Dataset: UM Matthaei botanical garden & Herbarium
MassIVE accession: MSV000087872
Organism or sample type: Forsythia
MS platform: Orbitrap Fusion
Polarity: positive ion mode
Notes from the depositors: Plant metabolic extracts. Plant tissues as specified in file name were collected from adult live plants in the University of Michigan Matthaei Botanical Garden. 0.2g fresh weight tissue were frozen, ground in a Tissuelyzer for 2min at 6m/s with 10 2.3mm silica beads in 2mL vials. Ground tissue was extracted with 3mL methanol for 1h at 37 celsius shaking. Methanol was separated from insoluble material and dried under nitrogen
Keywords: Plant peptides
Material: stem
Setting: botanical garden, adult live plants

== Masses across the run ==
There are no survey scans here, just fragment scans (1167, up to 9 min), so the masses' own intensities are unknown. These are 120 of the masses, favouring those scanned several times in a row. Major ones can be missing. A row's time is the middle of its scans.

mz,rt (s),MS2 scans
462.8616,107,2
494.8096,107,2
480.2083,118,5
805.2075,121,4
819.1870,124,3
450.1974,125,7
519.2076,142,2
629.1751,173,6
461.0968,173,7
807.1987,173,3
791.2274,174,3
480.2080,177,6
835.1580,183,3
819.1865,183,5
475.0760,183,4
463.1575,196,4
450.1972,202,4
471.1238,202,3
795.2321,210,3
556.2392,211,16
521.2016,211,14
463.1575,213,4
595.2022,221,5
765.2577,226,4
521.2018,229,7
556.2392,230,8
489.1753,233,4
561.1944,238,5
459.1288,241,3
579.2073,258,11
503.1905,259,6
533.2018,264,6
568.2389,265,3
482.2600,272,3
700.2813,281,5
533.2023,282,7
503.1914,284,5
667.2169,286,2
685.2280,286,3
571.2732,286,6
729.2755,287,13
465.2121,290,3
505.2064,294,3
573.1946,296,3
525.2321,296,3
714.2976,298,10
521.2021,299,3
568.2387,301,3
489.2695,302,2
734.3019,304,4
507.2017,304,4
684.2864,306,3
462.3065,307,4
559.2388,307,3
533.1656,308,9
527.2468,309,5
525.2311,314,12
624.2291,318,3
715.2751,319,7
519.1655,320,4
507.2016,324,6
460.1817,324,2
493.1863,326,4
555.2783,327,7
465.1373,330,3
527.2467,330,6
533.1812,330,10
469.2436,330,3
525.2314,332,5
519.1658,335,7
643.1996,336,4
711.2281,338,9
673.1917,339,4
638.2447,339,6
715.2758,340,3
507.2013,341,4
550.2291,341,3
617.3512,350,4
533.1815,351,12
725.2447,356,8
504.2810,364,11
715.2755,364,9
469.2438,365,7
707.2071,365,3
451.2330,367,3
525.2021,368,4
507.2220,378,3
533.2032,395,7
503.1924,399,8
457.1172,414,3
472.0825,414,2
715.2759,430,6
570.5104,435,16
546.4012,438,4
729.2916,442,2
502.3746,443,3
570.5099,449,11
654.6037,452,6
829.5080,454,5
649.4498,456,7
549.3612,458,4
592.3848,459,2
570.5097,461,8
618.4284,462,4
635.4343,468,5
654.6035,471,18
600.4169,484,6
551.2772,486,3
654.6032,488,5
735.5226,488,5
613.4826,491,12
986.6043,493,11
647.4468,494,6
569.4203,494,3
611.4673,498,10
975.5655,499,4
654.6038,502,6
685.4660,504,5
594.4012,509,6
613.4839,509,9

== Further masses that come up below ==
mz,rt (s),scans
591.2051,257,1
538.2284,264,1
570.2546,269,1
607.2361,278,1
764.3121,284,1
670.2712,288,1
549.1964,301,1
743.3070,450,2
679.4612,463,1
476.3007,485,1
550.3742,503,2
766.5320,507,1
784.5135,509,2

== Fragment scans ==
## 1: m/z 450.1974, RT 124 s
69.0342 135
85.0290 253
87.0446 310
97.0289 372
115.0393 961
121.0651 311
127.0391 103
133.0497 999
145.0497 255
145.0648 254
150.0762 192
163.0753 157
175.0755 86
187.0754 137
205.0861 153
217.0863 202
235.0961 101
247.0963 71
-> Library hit: osmanthuside H; C19H28O11; [M+NH4]+; OCC1(O)COC(OCC2OC(OCCc3ccc(O)cc3)C(O)C(O)C2O)C1O. Could also be Darendoside A (OCC1OC(OCCc2ccc(O)cc2)C(OC2OCC(O)(CO)C2O)C(O)C1O).
Annotated peaks:
  69.0342 = C4H5O+
  85.0290 = C4H5O2+
  87.0446 = C4H7O2+
  97.0289 = C5H5O2+
  115.0393 = C5H7O3+
  121.0651 = C8H9O+
  127.0391 = C6H7O3+
  133.0497 = C5H9O4+
  145.0497 = C6H9O4+
  145.0648 = C10H9O+
  150.0762 = C5H12NO4+
  163.0753 = C10H11O2+
  175.0755 = C11H11O2+
  187.0754 = C12H11O2+
  205.0861 = C12H13O3+
  217.0863 = C13H13O3+
  235.0961 = C13H15O4+
  247.0963 = C14H15O4+

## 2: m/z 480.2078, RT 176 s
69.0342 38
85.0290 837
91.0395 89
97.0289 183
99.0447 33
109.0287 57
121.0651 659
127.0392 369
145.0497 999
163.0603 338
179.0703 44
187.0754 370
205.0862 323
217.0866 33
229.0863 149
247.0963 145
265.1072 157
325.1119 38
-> [M+NH4]+ of C20H30O12; a weak lead is OCC1OC(OCCc2ccc(OC3OC(CO)C(O)C(O)C3O)cc2)C(O)C(O)C1O or something close to it. Estimated probability 0.51.
Annotated peaks:
  85.0290 = C4H5O2+
  91.0395 = C3H7O3+
  97.0289 = C5H5O2+
  109.0287 = C6H5O2+
  121.0651 = C8H9O+
  127.0392 = C6H7O3+
  145.0497 = C6H9O4+
  163.0603 = C6H11O5+
  179.0703 = C10H11O3+
  187.0754 = C12H11O2+
  205.0862 = C12H13O3+
  229.0863 = C14H13O3+
  247.0963 = C14H15O4+

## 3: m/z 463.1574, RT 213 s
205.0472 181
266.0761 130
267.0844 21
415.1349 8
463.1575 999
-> [M+Na]+ of C21H28O10; best candidate, uncertain: COc1cc(C(O)C(CO)Oc2c(OC)cc(C(O)C(O)CO)cc2OC)ccc1O. Estimated probability 0.61.
Annotated peaks:
  205.0472 = C9H10NaO4+
  266.0761 = C11H15NaO6+•
  267.0844 = C11H16NaO6+
  415.1349 = C20H24NaO8+ loss of CH4O2
  463.1575 = precursor
Possible structures for C21H28O10 [M+Na]+ (probability):
  COc1cc(C(O)C(CO)Oc2c(OC)cc(C(O)C(O)CO)cc2OC)ccc1O: 0.61
  other: 0.39

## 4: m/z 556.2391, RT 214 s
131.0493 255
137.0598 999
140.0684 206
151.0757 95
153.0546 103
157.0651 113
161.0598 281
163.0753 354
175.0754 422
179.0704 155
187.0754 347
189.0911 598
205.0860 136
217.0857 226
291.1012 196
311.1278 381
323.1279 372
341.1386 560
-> Level 2: C26H34O12 | [M+NH4]+ | COc1cc(C(O)C2COC(c3ccc(OC4OC(CO)C(O)C(O)C4O)c(OC)c3)C2CO)ccc1O Could also be COc1ccc(C(OC2OC(CO)C(O)C(O)C2O)C(CO)Oc2ccc(C=CCO)cc2OC)cc1O.
Annotated peaks:
  137.0598 = C8H9O2+
  153.0546 = C8H9O3+
  157.0651 = C11H9O+
  163.0753 = C10H11O2+
  175.0754 = C11H11O2+
  187.0754 = C12H11O2+
  189.0911 = C12H13O2+
  205.0860 = C12H13O3+
  217.0857 = C13H13O3+
  291.1012 = C19H15O3+

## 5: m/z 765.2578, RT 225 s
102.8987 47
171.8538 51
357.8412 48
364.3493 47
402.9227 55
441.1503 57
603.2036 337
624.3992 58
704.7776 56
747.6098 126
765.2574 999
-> [M+Na]+ of C34H46O18; a weak lead is Eleutheroside E, COc1cc(C2OCC3C(c4cc(OC)c(OC5OC(CO)C(O)C(O)C5O)c(OC)c4)OCC23)cc(OC)c1OC1OC(CO)C(O)C(O)C1O or something close to it.

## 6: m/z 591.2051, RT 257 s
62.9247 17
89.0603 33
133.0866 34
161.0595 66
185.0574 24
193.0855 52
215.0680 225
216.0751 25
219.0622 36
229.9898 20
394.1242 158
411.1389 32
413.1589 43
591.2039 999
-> [M+Na]+ of C27H36O13; a weak lead is COc1cc(C(O)C(CO)Oc2c(OC)cc(C=CCOC3OC(CO)C(O)C(O)C3O)cc2OC)ccc1O or something close to it. Estimated probability 0.52.
Annotated peaks:
  89.0603 = C4H9O2+
  133.0866 = C6H13O3+
  161.0595 = C10H9O2+
  185.0574 = C10H10NaO2+
  193.0855 = C11H13O3+
  215.0680 = C11H12NaO3+
  216.0751 = C11H13NaO3+•
  219.0622 = C10H12NaO4+
  591.2039 = precursor
Possible structures for C27H36O13 [M+Na]+ (probability):
  COc1cc(C(O)C(CO)Oc2c(OC)cc(C=CCOC3OC(CO)C(O)C(O)C3O)cc2OC)ccc1O: 0.32
  other: 0.68

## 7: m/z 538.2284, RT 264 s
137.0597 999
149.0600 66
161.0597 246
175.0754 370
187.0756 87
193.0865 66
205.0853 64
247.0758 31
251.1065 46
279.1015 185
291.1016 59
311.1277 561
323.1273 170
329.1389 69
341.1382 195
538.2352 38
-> [M+NH4]+ of C26H32O11; a weak lead is COc1cc(C2Oc3c(OC)cc(C=CCO)cc3C2COC2OC(CO)C(O)C(O)C2O)ccc1O or something close to it. Estimated probability 0.51. Likely class: 2-arylbenzofuran flavonoids.
Annotated peaks:
  137.0597 = C8H9O2+
  149.0600 = C9H9O2+
  161.0597 = C10H9O2+
  175.0754 = C11H11O2+
  187.0756 = C12H11O2+
  193.0865 = C11H13O3+
  205.0853 = C12H13O3+
  251.1065 = C17H15O2+
  279.1015 = C18H15O3+
  291.1016 = C19H15O3+
  311.1277 = C19H19O4+
  329.1389 = C19H21O5+
  341.1382 = C20H21O5+

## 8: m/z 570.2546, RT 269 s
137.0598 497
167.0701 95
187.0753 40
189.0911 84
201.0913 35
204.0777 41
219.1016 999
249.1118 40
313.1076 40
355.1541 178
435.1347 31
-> [M+NH4]+ of C27H36O12; a weak lead is COc1cc(CC2COC(c3cc(OC)c(OC4OC(CO)C(O)C(O)C4O)c(OC)c3)C2CO)ccc1O or something close to it. Estimated probability 0.51.
Annotated peaks:
  137.0598 = C8H9O2+
  167.0701 = C9H11O3+
  187.0753 = C12H11O2+
  189.0911 = C12H13O2+
  219.1016 = C13H15O3+
  249.1118 = C14H17O4+
  313.1076 = C18H17O5+

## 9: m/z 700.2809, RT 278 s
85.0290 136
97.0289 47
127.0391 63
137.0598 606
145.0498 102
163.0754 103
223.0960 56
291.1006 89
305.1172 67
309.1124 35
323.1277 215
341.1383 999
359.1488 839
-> [M+NH4]+ of C32H42O16; a weak lead is Matairesinol 4'-O-beta-gentiobioside, COc1cc(CC2COC(=O)C2Cc2ccc(OC3OC(COC4OC(CO)C(O)C(O)C4O)C(O)C(O)C3O)c(OC)c2)ccc1O or something close to it. Estimated probability 0.53. Likely class: Lignan glycosides.
Annotated peaks:
  85.0290 = C4H5O2+
  97.0289 = C5H5O2+
  127.0391 = C6H7O3+
  137.0598 = C8H9O2+
  145.0498 = C6H9O4+
  163.0754 = C10H11O2+
  223.0960 = C12H15O4+
  291.1006 = C19H15O3+
  305.1172 = C20H17O3+
  323.1277 = C20H19O4+
  341.1383 = C20H21O5+
  359.1488 = C20H23O6+
Possible structures for C32H42O16 [M+NH4]+ (probability):
  Matairesinol 4'-O-beta-gentiobioside, COc1cc(CC2COC(=O)C2Cc2ccc(OC3OC(COC4OC(CO)C(O)C(O)C4O)C(O)C(O)C3O)c(OC)c2)ccc1O: 0.18
  COc1cc(CC2COC(=O)C2Cc2ccc(OC3OC(CO)C(O)C(O)C3O)c(OC)c2)ccc1OC1OC(CO)C(O)C(O)C1O: 0.05
  other: 0.77

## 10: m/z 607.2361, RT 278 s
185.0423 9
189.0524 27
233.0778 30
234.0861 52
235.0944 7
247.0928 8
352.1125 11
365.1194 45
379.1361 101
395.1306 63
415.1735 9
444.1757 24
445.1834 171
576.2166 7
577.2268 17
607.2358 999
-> [M+Na]+ of C28H40O13; a weak lead is COc1cc(CCCO)cc(OC)c1OC(CO)Cc1cc(OC)c(OC2OC(CO)C(O)C(O)C2O)c(OC)c1 or something close to it. Estimated probability 0.52.
Annotated peaks:
  185.0423 = C6H10NaO5+
  189.0524 = C9H10NaO3+
  233.0778 = C11H14NaO4+
  234.0861 = C11H15NaO4+•
  365.1194 = C16H22NaO8+
  379.1361 = C17H24NaO8+
  395.1306 = C17H24NaO9+
  444.1757 = C22H29NaO8+•
  445.1834 = C22H30NaO8+
  577.2268 = C27H38NaO12+ loss of CH2O
  607.2358 = precursor

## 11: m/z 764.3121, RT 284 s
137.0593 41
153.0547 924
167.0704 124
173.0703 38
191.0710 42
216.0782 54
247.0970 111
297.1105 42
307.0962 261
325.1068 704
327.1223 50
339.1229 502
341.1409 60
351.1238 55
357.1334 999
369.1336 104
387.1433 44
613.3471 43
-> [M+NH4]+ of C37H46O16; a weak lead is COc1cc(C(O)C(CO)Oc2c(OC)cc(C3Oc4c(OC)cc(C=CCO)cc4C3COC3OC(CO)C(O)C(O)C3O)cc2OC)ccc1O or something close to it. Estimated probability 0.50.
Annotated peaks:
  137.0593 = C8H9O2+
  153.0547 = C8H9O3+
  167.0704 = C9H11O3+
  191.0710 = C11H11O3+
  247.0970 = C14H15O4+
  307.0962 = C19H15O4+
  325.1068 = C19H17O5+
  327.1223 = C19H19O5+
  339.1229 = C20H19O5+
  351.1238 = C21H19O5+
  357.1334 = C20H21O6+
  369.1336 = C21H21O6+
  387.1433 = C21H23O7+
Possible structures for C37H46O16 [M+NH4]+ (probability):
  COc1cc(C(O)C(CO)Oc2c(OC)cc(C3Oc4c(OC)cc(C=CCO)cc4C3COC3OC(CO)C(O)C(O)C3O)cc2OC)ccc1O: 0.13
  COc1cc(C(O)C(CO)Oc2c(OC)cc(C3Oc4c(OC)cc(C=CCO)cc4C3CO)cc2OC)ccc1OC1OC(CO)C(O)C(O)C1O (in silico): 0.03
  other: 0.84

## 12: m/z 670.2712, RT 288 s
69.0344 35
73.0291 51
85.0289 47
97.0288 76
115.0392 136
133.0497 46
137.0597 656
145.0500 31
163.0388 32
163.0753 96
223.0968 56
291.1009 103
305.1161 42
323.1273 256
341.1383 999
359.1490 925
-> [M+NH4]+ of C31H40O15; a weak lead is Matairesinol 4'-[apiosyl-(1->2)-glucoside], COc1cc(CC2C(=O)OCC2Cc2ccc(OC3OC(CO)C(O)C(O)C3OC3OCC(O)(CO)C3O)c(OC)c2)ccc1O or something close to it. Estimated probability 0.52.
Annotated peaks:
  73.0291 = C3H5O2+
  85.0289 = C4H5O2+
  97.0288 = C5H5O2+
  115.0392 = C5H7O3+
  133.0497 = C5H9O4+
  137.0597 = C8H9O2+
  163.0753 = C10H11O2+
  223.0968 = C12H15O4+
  291.1009 = C19H15O3+
  305.1161 = C20H17O3+
  323.1273 = C20H19O4+
  341.1383 = C20H21O5+
  359.1490 = C20H23O6+

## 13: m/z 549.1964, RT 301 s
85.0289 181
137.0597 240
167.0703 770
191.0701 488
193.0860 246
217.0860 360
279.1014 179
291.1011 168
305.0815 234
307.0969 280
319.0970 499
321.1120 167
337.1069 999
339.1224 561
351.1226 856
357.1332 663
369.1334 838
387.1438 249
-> [M+H]+ of C27H32O12; a weak lead is COc1cc(C2Oc3c(OC)cc(C=CC=O)cc3C2COC2OC(CO)C(O)C(O)C2O)cc(OC)c1O or something close to it. Estimated probability 0.51.
Annotated peaks:
  85.0289 = C4H5O2+
  137.0597 = C8H9O2+
  167.0703 = C9H11O3+
  191.0701 = C11H11O3+
  193.0860 = C11H13O3+
  217.0860 = C13H13O3+
  279.1014 = C18H15O3+
  291.1011 = C19H15O3+
  307.0969 = C19H15O4+
  321.1120 = C20H17O4+
  337.1069 = C20H17O5+
  339.1224 = C20H19O5+
  351.1226 = C21H19O5+
  357.1332 = C20H21O6+
  369.1334 = C21H21O6+
  387.1438 = C21H23O7+
Possible structures for C27H32O12 [M+H]+ (probability):
  COc1cc(C2Oc3c(OC)cc(C=CC=O)cc3C2COC2OC(CO)C(O)C(O)C2O)cc(OC)c1O: 0.29
  other: 0.71

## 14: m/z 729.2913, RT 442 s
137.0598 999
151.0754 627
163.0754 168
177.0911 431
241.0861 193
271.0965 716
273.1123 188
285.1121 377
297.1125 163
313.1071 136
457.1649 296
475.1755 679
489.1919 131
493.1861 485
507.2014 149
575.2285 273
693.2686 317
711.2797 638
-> [M+H]+ of C41H44O12; a weak lead is COc1cc(CC2COC(=O)C2Cc2cc(OC)c(O)c(-c3cc(CC4C(=O)OCC4Cc4ccc(OC)c(OC)c4)cc(OC)c3O)c2)ccc1O or something close to it. Estimated probability 0.52. Likely class: Furanoid lignans.
Annotated peaks:
  137.0598 = C8H9O2+
  151.0754 = C9H11O2+
  163.0754 = C10H11O2+
  177.0911 = C11H13O2+
  241.0861 = C15H13O3+
  271.0965 = C16H15O4+
  273.1123 = C16H17O4+
  285.1121 = C17H17O4+
  297.1125 = C18H17O4+
  313.1071 = C18H17O5+
  457.1649 = C28H25O6+
  475.1755 = C28H27O7+
  489.1919 = C29H29O7+
  493.1861 = C28H29O8+
  507.2014 = C29H31O8+
  575.2285 = C33H35O9+
  693.2686 = C41H41O10+ loss of 2 H2O
  711.2797 = C41H43O11+ loss of H2O
Possible structures for C41H44O12 [M+H]+ (probability):
  COc1cc(CC2COC(=O)C2Cc2cc(OC)c(O)c(-c3cc(CC4C(=O)OCC4Cc4ccc(OC)c(OC)c4)cc(OC)c3O)c2)ccc1O: 0.08
  COc1cc(CC2C(=O)OCC2Cc2cc(OC)c(O)c(-c3cc(CC4C(=O)OCC4Cc4ccc(OC)c(OC)c4)cc(OC)c3O)c2)ccc1O: 0.08
  other: 0.84

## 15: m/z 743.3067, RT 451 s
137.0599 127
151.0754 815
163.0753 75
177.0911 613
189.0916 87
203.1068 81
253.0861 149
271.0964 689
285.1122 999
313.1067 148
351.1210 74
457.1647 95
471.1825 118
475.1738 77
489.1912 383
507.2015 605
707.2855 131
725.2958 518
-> [M+H]+ of C42H46O12; a weak lead is diarctigenin, COc1ccc(CC2COC(=O)C2Cc2cc(OC)c(O)c(-c3cc(CC4C(=O)OCC4Cc4ccc(OC)c(OC)c4)cc(OC)c3O)c2)cc1OC or something close to it. Estimated probability 0.52. Likely class: Furanoid lignans.
Annotated peaks:
  137.0599 = C8H9O2+
  151.0754 = C9H11O2+
  163.0753 = C10H11O2+
  177.0911 = C11H13O2+
  189.0916 = C12H13O2+
  203.1068 = C13H15O2+
  253.0861 = C16H13O3+
  271.0964 = C16H15O4+
  285.1122 = C17H17O4+
  313.1067 = C18H17O5+
  457.1647 = C28H25O6+
  471.1825 = C29H27O6+
  475.1738 = C28H27O7+
  489.1912 = C29H29O7+
  507.2015 = C29H31O8+
  707.2855 = C42H43O10+ loss of 2 H2O
  725.2958 = C42H45O11+ loss of H2O
Possible structures for C42H46O12 [M+H]+ (probability):
  diarctigenin, COc1ccc(CC2COC(=O)C2Cc2cc(OC)c(O)c(-c3cc(CC4C(=O)OCC4Cc4ccc(OC)c(OC)c4)cc(OC)c3O)c2)cc1OC: 0.43
  other: 0.57

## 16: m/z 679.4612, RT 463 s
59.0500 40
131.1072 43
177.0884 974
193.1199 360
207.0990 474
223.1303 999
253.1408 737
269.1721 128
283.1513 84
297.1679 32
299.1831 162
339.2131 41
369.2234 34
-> Likely PPG (11), CC(O)COC(C)COC(C)COC(C)COC(C)COC(C)COC(C)COC(C)COC(C)COC(C)COC(C)CO (C33H68O12, [M+Na]+). This ion alone may not settle the call. Estimated probability 0.73.
Annotated peaks:
  59.0500 = C3H7O+
  131.1072 = C7H15O2+
  269.1721 = C13H26NaO4+
  299.1831 = C14H28NaO5+

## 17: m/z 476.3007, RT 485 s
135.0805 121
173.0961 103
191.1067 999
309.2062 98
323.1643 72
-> Likely CCCCOCCOCC(O)COc1ccc(C(C)(C)c2ccc(OCC3CO3)cc2)cc1 (C27H38O6, [M+NH4]+). Estimated probability 0.78. Likely class: Benzene and substituted derivatives.
Annotated peaks:
  135.0805 = C9H11O+
  173.0961 = C12H13O+
  191.1067 = C12H15O2+
  309.2062 = C18H29O4+
Possible structures for C27H38O6 [M+NH4]+ (probability):
  CCCCOCCOCC(O)COc1ccc(C(C)(C)c2ccc(OCC3CO3)cc2)cc1: 0.78
  other: 0.22

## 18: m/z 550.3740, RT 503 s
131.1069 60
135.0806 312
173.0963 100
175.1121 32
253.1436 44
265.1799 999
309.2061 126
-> [M+NH4]+ of C31H48O7; best candidate, uncertain: CCCCOCCOCC(O)COc1ccc(C(C)(C)c2ccc(OCC(O)COCCCC)cc2)cc1. Estimated probability 0.65.
Annotated peaks:
  131.1069 = C7H15O2+
  135.0806 = C9H11O+
  173.0963 = C12H13O+
  253.1436 = C14H21O4+
  265.1799 = C16H25O3+
  309.2061 = C18H29O4+
Possible structures for C31H48O7 [M+NH4]+ (probability):
  CCCCOCCOCC(O)COc1ccc(C(C)(C)c2ccc(OCC(O)COCCCC)cc2)cc1: 0.65
  CC(C)COCCOCC(O)COc1ccc(C(C)(C)c2ccc(OCC(O)COCC(C)C)cc2)cc1 (in silico): 0.03
  other: 0.32

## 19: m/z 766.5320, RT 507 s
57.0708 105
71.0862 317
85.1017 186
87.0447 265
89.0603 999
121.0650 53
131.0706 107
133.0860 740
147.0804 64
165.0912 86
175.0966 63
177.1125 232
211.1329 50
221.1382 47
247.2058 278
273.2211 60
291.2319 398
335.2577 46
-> [M+NH4]+ of C39H72O13; a weak lead is CCCCCCCCCc1ccc(OCCOCCOCCOCCOCCOCCOCCOCCOCCOCCOCCOCCO)cc1 or something close to it. Estimated probability 0.52.
Annotated peaks:
  57.0708 = C4H9+
  71.0862 = C5H11+
  85.1017 = C6H13+
  87.0447 = C4H7O2+
  89.0603 = C4H9O2+
  121.0650 = C8H9O+
  131.0706 = C6H11O3+
  133.0860 = C6H13O3+
  147.0804 = C10H11O+
  165.0912 = C10H13O2+
  175.0966 = C8H15O4+
  177.1125 = C8H17O4+
  211.1329 = C12H19O3+
  221.1382 = C10H21O5+
  247.2058 = C17H27O+
  273.2211 = C19H29O+
  291.2319 = C19H31O2+
  335.2577 = C21H35O3+
Possible structures for C39H72O13 [M+NH4]+ (probability):
  CCCCCCCCCc1ccc(OCCOCCOCCOCCOCCOCCOCCOCCOCCOCCOCCOCCO)cc1: 0.33
  CCCCCCC(C)(C)c1ccc(OCCOCCOCCOCCOCCOCCOCCOCCOCCOCCOCCOCCO)cc1: 0.04
  other: 0.63

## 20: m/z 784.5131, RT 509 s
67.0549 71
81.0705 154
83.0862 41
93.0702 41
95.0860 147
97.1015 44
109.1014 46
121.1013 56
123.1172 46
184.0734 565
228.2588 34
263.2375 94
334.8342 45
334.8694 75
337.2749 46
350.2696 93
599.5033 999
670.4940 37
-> Level 3: PS 36:4 | C42H74NO10P | [M+H]+.
Annotated peaks:
  67.0549 = C5H7+
  81.0705 = C6H9+
  83.0862 = C6H11+
  93.0702 = C7H9+
  95.0860 = C7H11+
  97.1015 = C7H13+
  109.1014 = C8H13+
  121.1013 = C9H13+
  123.1172 = C9H15+
  263.2375 = C18H31O+
  337.2749 = C21H37O3+
  350.2696 = C21H36NO3+
  599.5033 = C39H67O4+

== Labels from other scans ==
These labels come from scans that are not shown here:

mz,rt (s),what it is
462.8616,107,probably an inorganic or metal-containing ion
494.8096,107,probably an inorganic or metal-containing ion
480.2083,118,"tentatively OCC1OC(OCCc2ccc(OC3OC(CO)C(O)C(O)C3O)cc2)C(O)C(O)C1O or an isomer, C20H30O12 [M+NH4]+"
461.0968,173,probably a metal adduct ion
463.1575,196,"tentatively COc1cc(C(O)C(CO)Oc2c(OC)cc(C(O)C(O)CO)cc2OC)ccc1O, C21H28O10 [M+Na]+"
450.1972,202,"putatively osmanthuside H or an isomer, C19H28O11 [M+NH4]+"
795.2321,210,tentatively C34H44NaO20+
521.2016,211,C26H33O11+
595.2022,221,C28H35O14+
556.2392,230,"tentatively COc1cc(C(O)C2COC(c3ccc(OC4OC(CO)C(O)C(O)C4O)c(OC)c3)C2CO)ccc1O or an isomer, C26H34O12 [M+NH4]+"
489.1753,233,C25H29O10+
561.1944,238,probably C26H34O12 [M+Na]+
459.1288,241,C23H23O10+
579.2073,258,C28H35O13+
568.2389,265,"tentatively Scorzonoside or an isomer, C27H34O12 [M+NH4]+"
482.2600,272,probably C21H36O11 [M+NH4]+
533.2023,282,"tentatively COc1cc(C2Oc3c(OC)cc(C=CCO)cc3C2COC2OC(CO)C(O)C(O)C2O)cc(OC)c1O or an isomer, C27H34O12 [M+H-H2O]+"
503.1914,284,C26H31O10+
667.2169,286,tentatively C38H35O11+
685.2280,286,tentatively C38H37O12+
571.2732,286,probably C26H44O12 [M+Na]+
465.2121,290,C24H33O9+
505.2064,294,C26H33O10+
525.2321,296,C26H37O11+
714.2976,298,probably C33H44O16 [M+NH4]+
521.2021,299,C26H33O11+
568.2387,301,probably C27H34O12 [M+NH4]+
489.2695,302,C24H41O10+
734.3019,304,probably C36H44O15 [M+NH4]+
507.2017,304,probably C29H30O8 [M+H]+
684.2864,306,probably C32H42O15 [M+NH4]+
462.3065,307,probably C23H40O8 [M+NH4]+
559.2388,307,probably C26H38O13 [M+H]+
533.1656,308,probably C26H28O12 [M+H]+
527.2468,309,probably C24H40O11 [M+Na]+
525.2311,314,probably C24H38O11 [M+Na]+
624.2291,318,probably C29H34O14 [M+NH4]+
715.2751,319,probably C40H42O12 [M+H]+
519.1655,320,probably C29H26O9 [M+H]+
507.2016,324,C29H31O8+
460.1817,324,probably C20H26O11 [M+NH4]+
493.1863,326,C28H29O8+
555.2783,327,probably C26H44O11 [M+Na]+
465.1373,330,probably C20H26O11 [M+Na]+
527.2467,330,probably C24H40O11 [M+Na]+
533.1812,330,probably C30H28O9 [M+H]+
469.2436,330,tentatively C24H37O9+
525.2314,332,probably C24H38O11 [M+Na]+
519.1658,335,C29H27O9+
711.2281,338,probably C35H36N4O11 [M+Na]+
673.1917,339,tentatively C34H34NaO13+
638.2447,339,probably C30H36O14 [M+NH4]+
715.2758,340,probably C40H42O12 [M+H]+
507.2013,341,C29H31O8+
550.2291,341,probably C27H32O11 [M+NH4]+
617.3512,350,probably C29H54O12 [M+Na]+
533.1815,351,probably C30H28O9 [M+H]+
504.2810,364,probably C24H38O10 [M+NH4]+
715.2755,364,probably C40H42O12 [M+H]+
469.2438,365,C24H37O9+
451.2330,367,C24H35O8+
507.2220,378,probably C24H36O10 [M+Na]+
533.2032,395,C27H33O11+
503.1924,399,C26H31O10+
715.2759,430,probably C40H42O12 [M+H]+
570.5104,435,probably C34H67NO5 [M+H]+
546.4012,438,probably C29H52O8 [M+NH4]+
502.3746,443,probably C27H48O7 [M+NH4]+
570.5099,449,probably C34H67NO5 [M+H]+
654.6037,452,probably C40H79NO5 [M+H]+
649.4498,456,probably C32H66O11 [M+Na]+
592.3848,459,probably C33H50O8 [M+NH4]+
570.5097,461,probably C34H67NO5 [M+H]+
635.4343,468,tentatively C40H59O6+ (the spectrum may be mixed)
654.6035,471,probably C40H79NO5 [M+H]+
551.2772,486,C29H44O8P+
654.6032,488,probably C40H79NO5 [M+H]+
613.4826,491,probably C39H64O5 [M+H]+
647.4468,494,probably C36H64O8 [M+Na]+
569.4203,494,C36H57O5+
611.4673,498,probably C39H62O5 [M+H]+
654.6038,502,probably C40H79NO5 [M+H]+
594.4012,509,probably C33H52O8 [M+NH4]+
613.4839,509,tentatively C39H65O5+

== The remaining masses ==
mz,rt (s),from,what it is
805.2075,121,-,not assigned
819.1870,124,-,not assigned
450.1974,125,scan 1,"putatively osmanthuside H or an isomer, C19H28O11 [M+NH4]+"
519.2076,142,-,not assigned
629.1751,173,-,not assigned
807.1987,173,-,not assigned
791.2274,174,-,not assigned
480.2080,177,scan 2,"tentatively OCC1OC(OCCc2ccc(OC3OC(CO)C(O)C(O)C3O)cc2)C(O)C(O)C1O or an isomer, C20H30O12 [M+NH4]+"
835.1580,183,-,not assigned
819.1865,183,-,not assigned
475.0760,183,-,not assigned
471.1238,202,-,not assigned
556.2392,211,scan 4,"putatively COc1cc(C(O)C2COC(c3ccc(OC4OC(CO)C(O)C(O)C4O)c(OC)c3)C2CO)ccc1O or an isomer, C26H34O12 [M+NH4]+"
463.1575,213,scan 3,"tentatively COc1cc(C(O)C(CO)Oc2c(OC)cc(C(O)C(O)CO)cc2OC)ccc1O, C21H28O10 [M+Na]+"
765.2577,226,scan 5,"tentatively Eleutheroside E or an isomer, C34H46O18 [M+Na]+"
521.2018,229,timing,probably [M+H-H2O]+ of the molecule that gives 556.2392 (C26H34O12)
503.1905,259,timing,probably [M+H-H2O]+ of the molecule that gives 538.2284 (C26H32O11)
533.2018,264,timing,probably [M+H-H2O]+ of the molecule that gives 568.2389 (tentatively Scorzonoside or an isomer)
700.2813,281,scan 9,"tentatively Matairesinol 4'-O-beta-gentiobioside or an isomer, C32H42O16 [M+NH4]+"
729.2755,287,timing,probably [M+H-H2O]+ of the molecule that gives 764.3121 (C37H46O16)
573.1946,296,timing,probably [M+Na]+ of the molecule that gives 568.2387 (C27H34O12)
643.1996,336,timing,probably [M+Na]+ of the molecule that gives 638.2447 (C30H36O14)
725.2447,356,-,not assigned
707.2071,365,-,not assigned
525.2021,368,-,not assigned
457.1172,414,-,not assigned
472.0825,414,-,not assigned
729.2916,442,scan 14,"tentatively COc1cc(CC2COC(=O)C2Cc2cc(OC)c(O)c(-c3cc(CC4C(=O)OCC4Cc4ccc(OC)c(OC)c4)cc(OC)c3O)c2)ccc1O or an isomer, C41H44O12 [M+H]+"
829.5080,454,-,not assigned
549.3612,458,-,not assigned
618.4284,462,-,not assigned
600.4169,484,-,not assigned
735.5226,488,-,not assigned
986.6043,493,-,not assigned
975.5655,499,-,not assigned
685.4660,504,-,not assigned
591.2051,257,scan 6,"tentatively COc1cc(C(O)C(CO)Oc2c(OC)cc(C=CCOC3OC(CO)C(O)C(O)C3O)cc2OC)ccc1O or an isomer, C27H36O13 [M+Na]+"
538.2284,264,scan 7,"tentatively COc1cc(C2Oc3c(OC)cc(C=CCO)cc3C2COC2OC(CO)C(O)C(O)C2O)ccc1O or an isomer, C26H32O11 [M+NH4]+"
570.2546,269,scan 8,"tentatively COc1cc(CC2COC(c3cc(OC)c(OC4OC(CO)C(O)C(O)C4O)c(OC)c3)C2CO)ccc1O or an isomer, C27H36O12 [M+NH4]+"
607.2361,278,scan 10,"tentatively COc1cc(CCCO)cc(OC)c1OC(CO)Cc1cc(OC)c(OC2OC(CO)C(O)C(O)C2O)c(OC)c1 or an isomer, C28H40O13 [M+Na]+"
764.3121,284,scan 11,"tentatively COc1cc(C(O)C(CO)Oc2c(OC)cc(C3Oc4c(OC)cc(C=CCO)cc4C3COC3OC(CO)C(O)C(O)C3O)cc2OC)ccc1O or an isomer, C37H46O16 [M+NH4]+"
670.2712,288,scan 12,"tentatively Matairesinol 4'-[apiosyl-(1->2)-glucoside] or an isomer, C31H40O15 [M+NH4]+"
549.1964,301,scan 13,"tentatively COc1cc(C2Oc3c(OC)cc(C=CC=O)cc3C2COC2OC(CO)C(O)C(O)C2O)cc(OC)c1O or an isomer, C27H32O12 [M+H]+"
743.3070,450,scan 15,"tentatively diarctigenin or an isomer, C42H46O12 [M+H]+"
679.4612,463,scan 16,"likely PPG (11), C33H68O12 [M+Na]+, usually a lab contaminant"
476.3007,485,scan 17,"likely CCCCOCCOCC(O)COc1ccc(C(C)(C)c2ccc(OCC3CO3)cc2)cc1, C27H38O6 [M+NH4]+, usually a lab contaminant"
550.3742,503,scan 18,"tentatively CCCCOCCOCC(O)COc1ccc(C(C)(C)c2ccc(OCC(O)COCCCC)cc2)cc1, C31H48O7 [M+NH4]+, usually a lab contaminant"
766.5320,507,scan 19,"tentatively CCCCCCCCCc1ccc(OCCOCCOCCOCCOCCOCCOCCOCCOCCOCCOCCOCCO)cc1 or an isomer, C39H72O13 [M+NH4]+, usually a lab contaminant"
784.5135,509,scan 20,"PS 36:4, C42H74NO10P [M+H]+"

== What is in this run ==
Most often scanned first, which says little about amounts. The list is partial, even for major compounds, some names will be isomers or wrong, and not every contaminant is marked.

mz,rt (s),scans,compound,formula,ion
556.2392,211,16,putatively COc1cc(C(O)C2COC(c3ccc(OC4OC(CO)C(O)C(O)C4O)c(OC)c3)C2CO)ccc1O or an isomer,C26H34O12,[M+NH4]+
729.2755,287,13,tentatively COc1cc(C(O)C(CO)Oc2c(OC)cc(C3Oc4c(OC)cc(C=CCO)cc4C3COC3OC(CO)C(O)C(O)C3O)cc2OC)ccc1O or an isomer,C37H46O16,probably [M+H-H2O]+
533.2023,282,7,tentatively COc1cc(C2Oc3c(OC)cc(C=CCO)cc3C2COC2OC(CO)C(O)C(O)C2O)cc(OC)c1O or an isomer,C27H34O12,[M+H-H2O]+
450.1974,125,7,putatively osmanthuside H or an isomer,C19H28O11,[M+NH4]+
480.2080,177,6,tentatively OCC1OC(OCCc2ccc(OC3OC(CO)C(O)C(O)C3O)cc2)C(O)C(O)C1O or an isomer,C20H30O12,[M+NH4]+
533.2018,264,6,tentatively Scorzonoside or an isomer,C27H34O12,probably [M+H-H2O]+
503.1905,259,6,tentatively COc1cc(C2Oc3c(OC)cc(C=CCO)cc3C2COC2OC(CO)C(O)C(O)C2O)ccc1O or an isomer,C26H32O11,probably [M+H-H2O]+
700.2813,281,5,tentatively Matairesinol 4'-O-beta-gentiobioside or an isomer,C32H42O16,[M+NH4]+
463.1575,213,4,tentatively COc1cc(C(O)C(CO)Oc2c(OC)cc(C(O)C(O)CO)cc2OC)ccc1O,C21H28O10,[M+Na]+
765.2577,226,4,tentatively Eleutheroside E or an isomer,C34H46O18,[M+Na]+
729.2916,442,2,tentatively COc1cc(CC2COC(=O)C2Cc2cc(OC)c(O)c(-c3cc(CC4C(=O)OCC4Cc4ccc(OC)c(OC)c4)cc(OC)c3O)c2)ccc1O or an isomer,C41H44O12,[M+H]+
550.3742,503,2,"tentatively CCCCOCCOCC(O)COc1ccc(C(C)(C)c2ccc(OCC(O)COCCCC)cc2)cc1, usually a lab contaminant",C31H48O7,[M+NH4]+
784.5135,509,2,PS 36:4,C42H74NO10P,[M+H]+
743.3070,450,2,tentatively diarctigenin or an isomer,C42H46O12,[M+H]+
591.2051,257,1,tentatively COc1cc(C(O)C(CO)Oc2c(OC)cc(C=CCOC3OC(CO)C(O)C(O)C3O)cc2OC)ccc1O or an isomer,C27H36O13,[M+Na]+
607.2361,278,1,tentatively COc1cc(CCCO)cc(OC)c1OC(CO)Cc1cc(OC)c(OC2OC(CO)C(O)C(O)C2O)c(OC)c1 or an isomer,C28H40O13,[M+Na]+
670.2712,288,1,tentatively Matairesinol 4'-[apiosyl-(1->2)-glucoside] or an isomer,C31H40O15,[M+NH4]+
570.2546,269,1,tentatively COc1cc(CC2COC(c3cc(OC)c(OC4OC(CO)C(O)C(O)C4O)c(OC)c3)C2CO)ccc1O or an isomer,C27H36O12,[M+NH4]+
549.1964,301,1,tentatively COc1cc(C2Oc3c(OC)cc(C=CC=O)cc3C2COC2OC(CO)C(O)C(O)C2O)cc(OC)c1O or an isomer,C27H32O12,[M+H]+
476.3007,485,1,"likely CCCCOCCOCC(O)COc1ccc(C(C)(C)c2ccc(OCC3CO3)cc2)cc1, usually a lab contaminant",C27H38O6,[M+NH4]+
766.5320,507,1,"tentatively CCCCCCCCCc1ccc(OCCOCCOCCOCCOCCOCCOCCOCCOCCOCCOCCOCCO)cc1 or an isomer, usually a lab contaminant",C39H72O13,[M+NH4]+
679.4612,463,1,"likely PPG (11), usually a lab contaminant",C33H68O12,[M+Na]+